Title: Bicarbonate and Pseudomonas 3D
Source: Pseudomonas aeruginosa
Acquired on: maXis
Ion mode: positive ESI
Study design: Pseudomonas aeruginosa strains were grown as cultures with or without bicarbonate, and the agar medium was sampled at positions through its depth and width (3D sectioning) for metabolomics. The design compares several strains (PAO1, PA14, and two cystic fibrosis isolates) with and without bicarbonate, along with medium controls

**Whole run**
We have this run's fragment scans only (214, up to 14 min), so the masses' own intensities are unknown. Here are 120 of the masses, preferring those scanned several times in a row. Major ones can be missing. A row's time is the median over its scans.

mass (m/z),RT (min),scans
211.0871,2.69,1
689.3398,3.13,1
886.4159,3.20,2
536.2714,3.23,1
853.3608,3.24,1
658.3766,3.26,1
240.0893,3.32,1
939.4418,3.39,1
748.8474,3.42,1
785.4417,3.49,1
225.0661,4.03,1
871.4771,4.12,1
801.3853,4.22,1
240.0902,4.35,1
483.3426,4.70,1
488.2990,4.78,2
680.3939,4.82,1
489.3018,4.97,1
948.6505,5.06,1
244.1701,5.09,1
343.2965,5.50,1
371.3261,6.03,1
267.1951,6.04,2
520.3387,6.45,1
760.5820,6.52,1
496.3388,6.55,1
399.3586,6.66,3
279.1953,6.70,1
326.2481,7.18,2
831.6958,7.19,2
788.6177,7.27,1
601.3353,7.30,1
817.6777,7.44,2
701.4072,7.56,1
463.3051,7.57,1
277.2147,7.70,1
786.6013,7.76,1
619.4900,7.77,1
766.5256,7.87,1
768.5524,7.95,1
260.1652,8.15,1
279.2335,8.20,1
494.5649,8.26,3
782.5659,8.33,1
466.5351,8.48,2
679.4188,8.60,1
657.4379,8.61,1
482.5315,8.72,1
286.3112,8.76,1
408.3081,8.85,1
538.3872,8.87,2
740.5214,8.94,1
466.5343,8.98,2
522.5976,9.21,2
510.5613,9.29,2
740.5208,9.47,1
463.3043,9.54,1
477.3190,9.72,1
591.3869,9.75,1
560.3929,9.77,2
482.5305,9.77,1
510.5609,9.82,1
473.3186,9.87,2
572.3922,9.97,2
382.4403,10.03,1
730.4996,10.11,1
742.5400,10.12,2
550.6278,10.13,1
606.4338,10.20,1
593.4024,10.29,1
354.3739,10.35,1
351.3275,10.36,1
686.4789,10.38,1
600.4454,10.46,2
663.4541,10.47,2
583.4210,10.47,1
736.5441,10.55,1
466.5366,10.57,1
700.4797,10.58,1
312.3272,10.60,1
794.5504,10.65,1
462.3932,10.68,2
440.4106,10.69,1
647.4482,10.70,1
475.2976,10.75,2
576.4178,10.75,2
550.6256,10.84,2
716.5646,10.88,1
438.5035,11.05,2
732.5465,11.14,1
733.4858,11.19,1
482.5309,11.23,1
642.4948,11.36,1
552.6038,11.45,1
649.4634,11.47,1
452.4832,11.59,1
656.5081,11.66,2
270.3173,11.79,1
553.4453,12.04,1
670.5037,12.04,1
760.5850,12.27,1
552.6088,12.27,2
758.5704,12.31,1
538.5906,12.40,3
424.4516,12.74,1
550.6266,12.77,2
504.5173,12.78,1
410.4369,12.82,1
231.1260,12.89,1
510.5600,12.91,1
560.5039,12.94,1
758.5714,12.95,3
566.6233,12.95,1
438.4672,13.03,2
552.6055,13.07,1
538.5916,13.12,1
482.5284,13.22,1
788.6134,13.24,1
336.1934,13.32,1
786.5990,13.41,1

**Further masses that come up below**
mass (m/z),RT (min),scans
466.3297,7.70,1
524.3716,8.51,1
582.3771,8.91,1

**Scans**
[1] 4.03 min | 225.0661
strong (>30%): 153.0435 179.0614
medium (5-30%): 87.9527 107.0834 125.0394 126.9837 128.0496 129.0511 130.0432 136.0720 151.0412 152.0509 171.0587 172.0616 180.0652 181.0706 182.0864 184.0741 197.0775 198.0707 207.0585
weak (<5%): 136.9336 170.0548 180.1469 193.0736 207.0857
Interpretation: Tentatively phenazine-1-carboxylic acid, O=C(O)c1cccc2nc3ccccc3nc12 (C13H8N2O2, [M+H]+).
Fragment ions:
m/z 179.0614 C12H7N2+
m/z 128.0496 C9H6N+
Chance of each structure for C13H8N2O2 [M+H]+:
phenazine-1-carboxylic acid, O=C(O)c1cccc2nc3ccccc3nc12: 0.62
phenazine-2-carboxylic acid, O=C(O)c1ccc2nc3ccccc3nc2c1: 0.03
other: 0.35

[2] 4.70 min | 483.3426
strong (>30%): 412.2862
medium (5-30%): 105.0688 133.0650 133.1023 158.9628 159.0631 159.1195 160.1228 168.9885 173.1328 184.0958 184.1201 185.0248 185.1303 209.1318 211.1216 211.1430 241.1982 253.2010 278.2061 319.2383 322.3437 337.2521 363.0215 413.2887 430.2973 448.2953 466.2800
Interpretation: Likely glycocholic acid, CC(CCC(=O)NCC(=O)O)C1CCC2C3C(O)CC4CC(O)CCC4(C)C3CC(O)C12C or a close isomer (C26H43NO6, [M+NH4]+).
Fragment ions:
m/z 430.2973 C26H40NO4+
m/z 412.2862 C26H38NO3+
m/z 337.2521 C24H33O+
m/z 322.3437 C22H44N+
m/z 319.2383 C19H31N2O2+
m/z 211.1430 C11H19N2O2+
m/z 211.1216 C14H15N2+
m/z 209.1318 C16H17+
m/z 184.0958 C9H14NO3+
m/z 173.1328 C13H17+
m/z 133.0650 C9H9O+
m/z 105.0688 C8H9+
Chance of each structure for C26H43NO6 [M+NH4]+:
glycocholic acid, CC(CCC(=O)NCC(=O)O)C1CCC2C3C(O)CC4CC(O)CCC4(C)C3CC(O)C12C: 0.24
CC(CCC(=O)NCC(=O)O)C1CCC2C3CC(O)C4CC(O)CCC4(C)C3CC(O)C12C: 0.10
glycohyocholic acid, CC(CCC(=O)NCC(=O)O)C1CCC2C3C(O)C(O)C4CC(O)CCC4(C)C3CCC12C: 0.05
CC(CCC(=O)NCC(=O)O)C1CCC2C3CC(O)C4C(O)CCCC4(C)C3CC(O)C12C: 0.04
CC(CCC(=O)O)C1CCC2C3C(O)CC4CC(OC(=O)CN)CCC4(C)C3CC(O)C12C: 0.03
other: 0.54

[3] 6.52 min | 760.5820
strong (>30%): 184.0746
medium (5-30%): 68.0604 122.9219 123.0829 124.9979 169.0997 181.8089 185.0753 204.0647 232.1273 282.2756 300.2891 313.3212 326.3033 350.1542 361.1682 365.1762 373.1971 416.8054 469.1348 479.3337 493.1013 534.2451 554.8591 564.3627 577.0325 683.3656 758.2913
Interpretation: Lipid: PC 34:1 (C42H82NO8P, [M+H]+). Sum composition; the individual chains are not resolved.
Fragment ions:
m/z 564.3627 C28H55NO8P+
m/z 326.3033 C20H40NO2+
m/z 300.2891 C18H38NO2+
m/z 204.0647 C11H10NO3+
m/z 184.0746 C12H10NO+

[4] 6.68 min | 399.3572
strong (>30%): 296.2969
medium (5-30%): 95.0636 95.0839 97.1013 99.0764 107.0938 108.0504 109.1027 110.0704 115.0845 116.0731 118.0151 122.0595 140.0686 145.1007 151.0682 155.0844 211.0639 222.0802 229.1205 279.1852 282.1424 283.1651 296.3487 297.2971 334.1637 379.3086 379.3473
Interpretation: Likely formula C23H46N2O3 ([M+H]+, ion C23H47N2O3+).

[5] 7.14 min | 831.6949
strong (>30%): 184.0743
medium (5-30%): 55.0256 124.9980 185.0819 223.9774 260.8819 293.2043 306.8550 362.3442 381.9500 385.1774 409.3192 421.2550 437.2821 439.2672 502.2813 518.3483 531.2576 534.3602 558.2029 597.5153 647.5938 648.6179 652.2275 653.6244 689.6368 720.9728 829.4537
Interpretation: Likely the lipid SM 42:1;O3 (C47H95N2O7P, [M+H]+).
Fragment ions:
m/z 653.6244 C45H81O2+
m/z 185.0819 C9H13O4+
m/z 124.9980 C4HN2O3+

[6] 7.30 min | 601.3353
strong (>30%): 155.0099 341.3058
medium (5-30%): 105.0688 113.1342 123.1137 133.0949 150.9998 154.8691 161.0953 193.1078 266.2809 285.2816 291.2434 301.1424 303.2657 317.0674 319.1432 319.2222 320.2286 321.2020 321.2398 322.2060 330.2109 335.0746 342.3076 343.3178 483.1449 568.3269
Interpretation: Likely the lipid LPI 18:0 (C27H53O12P, [M+H]+).
Fragment ions:
m/z 343.3178 C21H43O3+
m/z 341.3058 C21H41O3+
m/z 335.0746 C9H20O11P+
m/z 321.2398 C20H33O3+
m/z 319.1432 C18H24O3P+
m/z 303.2657 C21H35O+
m/z 193.1078 C8H17O5+
m/z 161.0953 C11H13O+
m/z 155.0099 C3H8O5P+
m/z 105.0688 C8H9+

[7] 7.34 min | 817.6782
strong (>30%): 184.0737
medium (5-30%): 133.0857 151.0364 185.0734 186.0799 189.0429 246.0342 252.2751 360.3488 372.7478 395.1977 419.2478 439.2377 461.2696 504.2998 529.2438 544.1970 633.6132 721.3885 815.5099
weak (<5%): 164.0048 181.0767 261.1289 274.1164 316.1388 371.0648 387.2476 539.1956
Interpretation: Likely the lipid PC O-38:2 (C46H90NO7P, [M+NH4]+).
Fragment ions:
m/z 261.1289 C19H17O+
m/z 189.0429 C6H10N2O3P+
m/z 184.0737 C5H15NO4P+

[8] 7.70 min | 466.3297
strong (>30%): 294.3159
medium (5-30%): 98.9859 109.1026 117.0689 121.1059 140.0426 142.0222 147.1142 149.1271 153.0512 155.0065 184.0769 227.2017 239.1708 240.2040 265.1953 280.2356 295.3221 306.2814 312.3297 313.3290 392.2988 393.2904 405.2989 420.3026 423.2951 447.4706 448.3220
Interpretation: Likely the lipid LPE O-18:1 (C23H48NO6P, [M+H]+).
Fragment ions:
m/z 294.3159 C20H40N+
m/z 227.2017 C14H27O2+
m/z 117.0689 C9H9+

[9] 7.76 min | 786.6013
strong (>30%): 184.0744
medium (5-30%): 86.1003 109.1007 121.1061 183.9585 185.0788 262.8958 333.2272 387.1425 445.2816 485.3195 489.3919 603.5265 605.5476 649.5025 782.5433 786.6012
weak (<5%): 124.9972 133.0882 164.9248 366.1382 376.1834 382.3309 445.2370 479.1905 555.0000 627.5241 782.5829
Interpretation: Level 3: PC 36:2 | C44H84NO8P | [M+H]+.
Fragment ions:
m/z 786.6012 C44H85NO8P+ precursor
m/z 605.5476 C39H73O4+
m/z 489.3919 C31H53O4+
m/z 485.3195 C23H50O8P+
m/z 445.2370 C22H38O7P+
m/z 382.3309 C23H44NO3+
m/z 109.1007 C8H13+

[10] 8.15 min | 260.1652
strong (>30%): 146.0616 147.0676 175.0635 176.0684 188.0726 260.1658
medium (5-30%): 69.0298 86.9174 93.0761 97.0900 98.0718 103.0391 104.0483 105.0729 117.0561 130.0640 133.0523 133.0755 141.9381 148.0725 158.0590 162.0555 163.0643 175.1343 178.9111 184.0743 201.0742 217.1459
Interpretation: Likely 2-heptyl-3-hydroxy-4(1H)-Quinolone, CCCCCCCc1nc2ccccc2c(O)c1O or a close isomer (C16H21NO2, [M+H]+).
Fragment ions:
m/z 260.1658 C16H22NO2+ precursor
m/z 175.0635 C10H9NO2+•
m/z 162.0555 C9H8NO2+
m/z 158.0590 C10H8NO+
m/z 147.0676 C9H9NO+•
m/z 130.0640 C9H8N+
m/z 104.0483 C7H6N+
Chance of each structure for C16H21NO2 [M+H]+:
2-heptyl-3-hydroxy-4(1H)-Quinolone, CCCCCCCc1nc2ccccc2c(O)c1O: 0.43
other: 0.57

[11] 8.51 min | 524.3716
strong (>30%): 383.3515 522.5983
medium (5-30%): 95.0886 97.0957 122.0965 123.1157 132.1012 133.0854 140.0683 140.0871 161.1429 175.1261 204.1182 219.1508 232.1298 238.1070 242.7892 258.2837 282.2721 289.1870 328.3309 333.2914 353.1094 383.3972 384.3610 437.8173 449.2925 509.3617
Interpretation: Lipid: LPE 21:0 (C26H54NO7P, [M+H]+).
Fragment ions:
m/z 383.3515 C24H47O3+
m/z 238.1070 C12H16NO4+
m/z 132.1012 C6H14NO2+
m/z 123.1157 C9H15+
m/z 122.0965 C8H12N+

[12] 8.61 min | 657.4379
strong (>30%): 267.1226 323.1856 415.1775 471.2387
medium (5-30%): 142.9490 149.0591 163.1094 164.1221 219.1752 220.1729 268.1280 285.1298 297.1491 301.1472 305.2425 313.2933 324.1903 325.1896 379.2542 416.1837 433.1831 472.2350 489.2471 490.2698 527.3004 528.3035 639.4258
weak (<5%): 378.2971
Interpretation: Tentatively CC(C)(C)c1cc(CCC(=O)OCC(CO)(CO)COC(=O)CCc2cc(C(C)(C)C)c(O)c(C(C)(C)C)c2)cc(C(C)(C)C)c1O (C39H60O8, [M+H]+). Class: Benzene and substituted derivatives.
Fragment ions:
m/z 639.4258 C39H59O7+
m/z 527.3004 C31H43O7+
m/z 489.2471 C27H37O8+
m/z 471.2387 C27H35O7+
m/z 433.1831 C23H29O8+
m/z 415.1775 C23H27O7+
m/z 323.1856 C18H27O5+
m/z 297.1491 C19H21O3+
m/z 267.1226 C14H19O5+
m/z 219.1752 C15H23O+
m/z 149.0591 C9H9O2+
Chance of each structure for C39H60O8 [M+H]+:
CC(C)(C)c1cc(CCC(=O)OCC(CO)(CO)COC(=O)CCc2cc(C(C)(C)C)c(O)c(C(C)(C)C)c2)cc(C(C)(C)C)c1O: 0.61
CC(C)(C)c1cc(CCC(=O)OCC(C)(COC(=O)CCc2cc(C(C)(C)C)c(O)c(C(C)(C)C)c2)C(O)O)cc(C(C)(C)C)c1O: 0.07
other: 0.32

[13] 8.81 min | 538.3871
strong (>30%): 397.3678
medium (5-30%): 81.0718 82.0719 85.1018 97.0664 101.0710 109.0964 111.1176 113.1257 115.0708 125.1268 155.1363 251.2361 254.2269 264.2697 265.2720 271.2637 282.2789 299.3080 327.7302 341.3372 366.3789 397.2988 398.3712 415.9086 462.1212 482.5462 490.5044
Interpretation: Fragments are those of a lysophosphatidylethanolamine. Mass fits LPE 22:0, C27H56NO7P, as [M+H]+.
Fragment ions:
m/z 397.3678 C25H49O3+
m/z 282.2789 C18H36NO+
m/z 271.2637 C17H35O2+
m/z 264.2697 C18H34N+
m/z 251.2361 C17H31O+
m/z 111.1176 C8H15+
m/z 85.1018 C6H13+

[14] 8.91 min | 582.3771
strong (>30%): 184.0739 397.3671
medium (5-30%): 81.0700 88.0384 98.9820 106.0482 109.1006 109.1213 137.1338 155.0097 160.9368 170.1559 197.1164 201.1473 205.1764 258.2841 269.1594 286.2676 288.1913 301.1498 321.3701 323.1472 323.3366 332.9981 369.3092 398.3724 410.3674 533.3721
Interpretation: Likely the lipid PS O-22:0 (C28H56NO9P, [M+H]+).
Fragment ions:
m/z 397.3671 C25H49O3+
m/z 201.1473 C11H21O3+
m/z 197.1164 C11H17O3+
m/z 155.0097 C3H8O5P+
m/z 109.1006 C8H13+
m/z 88.0384 C3H6NO2+
m/z 81.0700 C6H9+

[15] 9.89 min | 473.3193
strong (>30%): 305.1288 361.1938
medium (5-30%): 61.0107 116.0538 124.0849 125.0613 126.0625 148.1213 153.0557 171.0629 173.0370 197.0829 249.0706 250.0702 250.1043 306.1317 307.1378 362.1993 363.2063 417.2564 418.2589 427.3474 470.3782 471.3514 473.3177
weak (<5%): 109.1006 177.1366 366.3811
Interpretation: Likely formula C29H45O3P ([M+H]+, ion C29H46O3P+).
Fragment ions:
m/z 473.3177 C29H46O3P+ precursor
m/z 417.2564 C25H38O3P+
m/z 363.2063 C21H32O3P+
m/z 361.1938 C21H30O3P+
m/z 305.1288 C17H22O3P+
m/z 109.1006 C8H13+
Chance of each structure for C29H45O3P [M+H]+:
CC(C)(C)c1ccc(OP(C)(=O)Oc2ccc(C(C)(C)C)cc2C(C)(C)C)c(C(C)(C)C)c1: 0.25
bis(2,4-ditert-butylphenyl) methyl phosphite, COP(Oc1ccc(C(C)(C)C)cc1C(C)(C)C)Oc1ccc(C(C)(C)C)cc1C(C)(C)C: 0.14
Cc1cc(C(C)(C)C)c(OP(O)Oc2ccc(C(C)(C)C)cc2C(C)(C)C)c(C(C)(C)C)c1: 0.11
other: 0.50

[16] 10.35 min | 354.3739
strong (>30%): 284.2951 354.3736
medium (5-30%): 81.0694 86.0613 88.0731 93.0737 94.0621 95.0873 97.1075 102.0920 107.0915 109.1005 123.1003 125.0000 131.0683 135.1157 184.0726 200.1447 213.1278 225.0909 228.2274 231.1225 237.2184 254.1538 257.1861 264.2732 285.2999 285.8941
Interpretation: Likely formula C23H47NO ([M+H]+, ion C23H48NO+). Class: Fatty Acyls.
Fragment ions:
m/z 354.3736 C23H48NO+ precursor
m/z 284.2951 C18H38NO+
m/z 135.1157 C10H15+
m/z 109.1005 C8H13+
m/z 102.0920 C5H12NO+
m/z 81.0694 C6H9+

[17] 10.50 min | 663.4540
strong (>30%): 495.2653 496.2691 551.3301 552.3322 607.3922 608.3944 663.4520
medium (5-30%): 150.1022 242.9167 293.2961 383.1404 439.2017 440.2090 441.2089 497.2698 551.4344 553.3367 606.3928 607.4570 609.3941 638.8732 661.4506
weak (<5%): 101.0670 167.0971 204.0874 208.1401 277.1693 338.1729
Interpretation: C42H63O4P, [M+H]+: Tris(2,4-di-tert-butylphenyl)phosphate or an isomer (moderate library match). CC(C)(C)c1ccc(OP(=O)(Oc2ccc(C(C)(C)C)cc2C(C)(C)C)Oc2ccc(C(C)(C)C)cc2C(C)(C)C)c(C(C)(C)C)c1.
Fragment ions:
m/z 663.4520 C42H64O4P+ precursor
m/z 608.3944 C38H57O4P+•
m/z 607.3922 C38H56O4P+
m/z 551.3301 C34H48O4P+
m/z 496.2691 C30H41O4P+•
m/z 495.2653 C30H40O4P+
m/z 439.2017 C26H32O4P+
m/z 383.1404 C22H24O4P+

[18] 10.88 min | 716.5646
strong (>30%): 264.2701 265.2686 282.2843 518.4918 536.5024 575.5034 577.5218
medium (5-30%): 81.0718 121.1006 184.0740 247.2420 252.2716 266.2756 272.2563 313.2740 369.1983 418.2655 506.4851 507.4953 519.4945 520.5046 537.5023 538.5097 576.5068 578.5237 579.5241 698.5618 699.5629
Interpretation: Likely the lipid HexCer 34:1;O3 (C40H77NO9, [M+H]+).
Fragment ions:
m/z 577.5218 C37H69O4+
m/z 576.5068 C37H68O4+•
m/z 575.5034 C37H67O4+
m/z 537.5023 C38H65O+
m/z 536.5024 C34H66NO3+
m/z 520.5046 C34H66NO2+
m/z 518.4918 C34H64NO2+
m/z 507.4953 C37H63+
m/z 506.4851 C37H62+•
m/z 313.2740 C19H37O3+
m/z 272.2563 C16H34NO2+
m/z 264.2701 C18H34N+
m/z 247.2420 C18H31+
m/z 121.1006 C9H13+

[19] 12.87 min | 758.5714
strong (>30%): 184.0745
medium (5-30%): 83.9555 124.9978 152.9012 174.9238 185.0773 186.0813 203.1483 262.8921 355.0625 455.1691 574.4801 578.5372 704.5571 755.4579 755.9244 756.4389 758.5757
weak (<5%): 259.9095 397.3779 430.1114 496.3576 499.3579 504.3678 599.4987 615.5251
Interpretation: Fragments are those of a phosphatidylcholine. Mass fits PC 34:2, C42H80NO8P, as [M+H]+.
Fragment ions:
m/z 758.5757 C42H81NO8P+ precursor
m/z 704.5571 C39H79NO7P+
m/z 574.4801 C36H64NO4+
m/z 499.3579 C28H52O5P+
m/z 496.3576 C28H51NO4P+

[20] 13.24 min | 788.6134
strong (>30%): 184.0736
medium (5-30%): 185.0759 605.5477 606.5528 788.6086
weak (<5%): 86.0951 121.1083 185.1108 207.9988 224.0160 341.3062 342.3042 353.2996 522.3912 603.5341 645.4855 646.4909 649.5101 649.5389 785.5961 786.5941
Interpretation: [M+H]+ of PC 36:1, C44H86NO8P (rule-based lipid annotation).
Fragment ions:
m/z 788.6086 C44H87NO8P+ precursor
m/z 605.5477 C39H73O4+
m/z 603.5341 C39H71O4+
m/z 184.0736 C5H15NO4P+

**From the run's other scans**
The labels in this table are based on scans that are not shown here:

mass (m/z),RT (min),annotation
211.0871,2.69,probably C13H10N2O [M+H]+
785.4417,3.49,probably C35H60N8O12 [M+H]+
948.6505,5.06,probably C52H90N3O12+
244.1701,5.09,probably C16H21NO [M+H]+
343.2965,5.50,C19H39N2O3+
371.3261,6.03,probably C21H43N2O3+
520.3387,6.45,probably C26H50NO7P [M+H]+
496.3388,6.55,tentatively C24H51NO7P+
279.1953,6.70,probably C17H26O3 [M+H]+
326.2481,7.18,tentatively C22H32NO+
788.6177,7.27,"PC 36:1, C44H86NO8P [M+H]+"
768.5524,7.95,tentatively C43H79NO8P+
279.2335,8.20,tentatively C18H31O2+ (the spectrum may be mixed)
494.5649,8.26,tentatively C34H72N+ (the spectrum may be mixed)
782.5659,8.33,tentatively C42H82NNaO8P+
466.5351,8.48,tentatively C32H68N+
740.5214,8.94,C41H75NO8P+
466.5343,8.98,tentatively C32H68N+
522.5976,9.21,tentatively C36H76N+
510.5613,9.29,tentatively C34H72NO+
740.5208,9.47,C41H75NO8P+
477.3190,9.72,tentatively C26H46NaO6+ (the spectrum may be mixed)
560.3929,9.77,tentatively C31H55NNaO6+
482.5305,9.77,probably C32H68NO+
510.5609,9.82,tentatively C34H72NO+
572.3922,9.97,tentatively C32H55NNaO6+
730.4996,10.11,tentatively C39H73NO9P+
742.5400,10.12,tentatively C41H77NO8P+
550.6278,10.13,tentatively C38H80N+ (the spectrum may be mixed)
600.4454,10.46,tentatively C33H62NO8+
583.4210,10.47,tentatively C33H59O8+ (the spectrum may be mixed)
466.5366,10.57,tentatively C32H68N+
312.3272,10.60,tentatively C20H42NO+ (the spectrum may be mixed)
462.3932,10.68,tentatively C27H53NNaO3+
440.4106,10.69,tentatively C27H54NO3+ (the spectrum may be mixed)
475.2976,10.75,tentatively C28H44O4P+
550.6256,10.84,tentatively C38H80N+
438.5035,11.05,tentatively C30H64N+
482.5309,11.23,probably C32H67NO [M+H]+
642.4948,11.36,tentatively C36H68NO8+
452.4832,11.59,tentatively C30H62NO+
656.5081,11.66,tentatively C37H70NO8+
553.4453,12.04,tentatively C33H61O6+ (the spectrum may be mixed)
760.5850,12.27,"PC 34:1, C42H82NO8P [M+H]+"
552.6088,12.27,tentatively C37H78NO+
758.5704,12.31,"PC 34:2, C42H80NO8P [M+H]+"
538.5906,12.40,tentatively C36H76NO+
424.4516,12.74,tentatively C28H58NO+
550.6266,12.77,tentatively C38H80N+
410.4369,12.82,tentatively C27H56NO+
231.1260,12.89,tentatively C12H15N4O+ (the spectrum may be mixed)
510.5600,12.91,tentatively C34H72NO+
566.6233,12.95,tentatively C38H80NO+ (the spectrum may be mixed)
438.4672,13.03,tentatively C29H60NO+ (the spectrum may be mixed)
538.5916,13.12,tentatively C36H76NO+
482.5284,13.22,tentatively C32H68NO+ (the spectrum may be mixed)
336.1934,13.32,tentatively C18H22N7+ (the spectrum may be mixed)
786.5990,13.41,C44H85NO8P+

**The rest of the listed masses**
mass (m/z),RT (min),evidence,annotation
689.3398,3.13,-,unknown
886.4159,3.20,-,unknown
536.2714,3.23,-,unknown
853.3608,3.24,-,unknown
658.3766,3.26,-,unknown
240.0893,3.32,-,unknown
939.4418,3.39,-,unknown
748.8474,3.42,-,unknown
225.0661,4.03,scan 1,"tentatively phenazine-1-carboxylic acid, C13H8N2O2 [M+H]+"
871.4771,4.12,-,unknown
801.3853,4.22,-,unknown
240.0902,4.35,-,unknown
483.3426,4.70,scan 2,"likely glycocholic acid or an isomer, C26H43NO6 [M+NH4]+"
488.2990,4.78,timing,probably [M+Na]+ of the molecule that gives 483.3426 (likely glycocholic acid or an isomer)
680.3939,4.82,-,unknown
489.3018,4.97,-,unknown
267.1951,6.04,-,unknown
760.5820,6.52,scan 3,"PC 34:1, C42H82NO8P [M+H]+"
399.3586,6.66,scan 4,probably C23H46N2O3 [M+H]+
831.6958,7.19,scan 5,"likely SM 42:1;O3, C47H95N2O7P [M+H]+"
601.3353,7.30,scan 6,"likely LPI 18:0, C27H53O12P [M+H]+"
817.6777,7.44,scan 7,"likely PC O-38:2, C46H90NO7P [M+NH4]+"
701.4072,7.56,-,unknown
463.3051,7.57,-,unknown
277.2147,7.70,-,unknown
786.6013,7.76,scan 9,"PC 36:2, C44H84NO8P [M+H]+"
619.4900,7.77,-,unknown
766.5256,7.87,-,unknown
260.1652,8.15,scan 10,"likely 2-heptyl-3-hydroxy-4(1H)-Quinolone or an isomer, C16H21NO2 [M+H]+"
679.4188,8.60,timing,"probably [M+Na]+ of the molecule that gives 657.4379 (C39H60O8), usually a lab contaminant"
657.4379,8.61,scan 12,"tentatively CC(C)(C)c1cc(CCC(=O)OCC(CO)(CO)COC(=O)CCc2cc(C(C)(C)C)c(O)c(C(C)(C)C)c2)cc(C(C)(C)C)c1O, C39H60O8 [M+H]+, usually a lab contaminant"
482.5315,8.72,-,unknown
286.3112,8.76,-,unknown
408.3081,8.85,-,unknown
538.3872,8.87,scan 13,"LPE 22:0, C27H56NO7P [M+H]+"
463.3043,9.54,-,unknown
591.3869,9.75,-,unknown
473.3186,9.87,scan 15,probably C29H45O3P [M+H]+
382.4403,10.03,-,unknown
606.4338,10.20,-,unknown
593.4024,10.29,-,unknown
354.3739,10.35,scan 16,probably C23H47NO [M+H]+
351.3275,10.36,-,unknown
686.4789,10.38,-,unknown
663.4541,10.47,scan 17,"tentatively Tris(2,4-di-tert-butylphenyl)phosphate or an isomer, C42H63O4P [M+H]+, usually a lab contaminant"
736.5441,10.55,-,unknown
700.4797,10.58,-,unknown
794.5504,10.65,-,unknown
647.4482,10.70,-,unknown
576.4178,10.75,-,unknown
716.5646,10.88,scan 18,"likely HexCer 34:1;O3, C40H77NO9 [M+H]+"
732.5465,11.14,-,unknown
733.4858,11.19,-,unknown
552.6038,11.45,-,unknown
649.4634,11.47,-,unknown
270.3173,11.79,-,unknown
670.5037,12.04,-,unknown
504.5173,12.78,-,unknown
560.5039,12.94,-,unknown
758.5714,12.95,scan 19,"PC 34:2, C42H80NO8P [M+H]+"
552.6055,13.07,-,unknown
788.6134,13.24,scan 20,"PC 36:1, C44H86NO8P [M+H]+"
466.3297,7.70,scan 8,"likely LPE O-18:1, C23H48NO6P [M+H]+"
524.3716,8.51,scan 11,"LPE 21:0, C26H54NO7P [M+H]+"
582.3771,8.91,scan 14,"likely PS O-22:0, C28H56NO9P [M+H]+"

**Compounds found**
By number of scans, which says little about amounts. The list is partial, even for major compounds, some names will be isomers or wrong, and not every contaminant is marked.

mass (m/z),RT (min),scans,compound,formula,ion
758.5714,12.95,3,PC 34:2,C42H80NO8P,[M+H]+
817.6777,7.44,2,likely PC O-38:2,C46H90NO7P,[M+NH4]+
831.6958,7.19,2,likely SM 42:1;O3,C47H95N2O7P,[M+H]+
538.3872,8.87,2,LPE 22:0,C27H56NO7P,[M+H]+
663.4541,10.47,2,"tentatively Tris(2,4-di-tert-butylphenyl)phosphate or an isomer, usually a lab contaminant",C42H63O4P,[M+H]+
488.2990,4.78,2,likely glycocholic acid or an isomer,C26H43NO6,probably [M+Na]+
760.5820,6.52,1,PC 34:1,C42H82NO8P,[M+H]+
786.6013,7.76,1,PC 36:2,C44H84NO8P,[M+H]+
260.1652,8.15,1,likely 2-heptyl-3-hydroxy-4(1H)-Quinolone or an isomer,C16H21NO2,[M+H]+
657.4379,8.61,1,"tentatively CC(C)(C)c1cc(CCC(=O)OCC(CO)(CO)COC(=O)CCc2cc(C(C)(C)C)c(O)c(C(C)(C)C)c2)cc(C(C)(C)C)c1O, usually a lab contaminant",C39H60O8,[M+H]+
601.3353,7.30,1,likely LPI 18:0,C27H53O12P,[M+H]+
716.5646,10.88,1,likely HexCer 34:1;O3,C40H77NO9,[M+H]+
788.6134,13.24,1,PC 36:1,C44H86NO8P,[M+H]+
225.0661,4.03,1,tentatively phenazine-1-carboxylic acid,C13H8N2O2,[M+H]+
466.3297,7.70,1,likely LPE O-18:1,C23H48NO6P,[M+H]+
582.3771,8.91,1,likely PS O-22:0,C28H56NO9P,[M+H]+
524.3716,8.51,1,LPE 21:0,C26H54NO7P,[M+H]+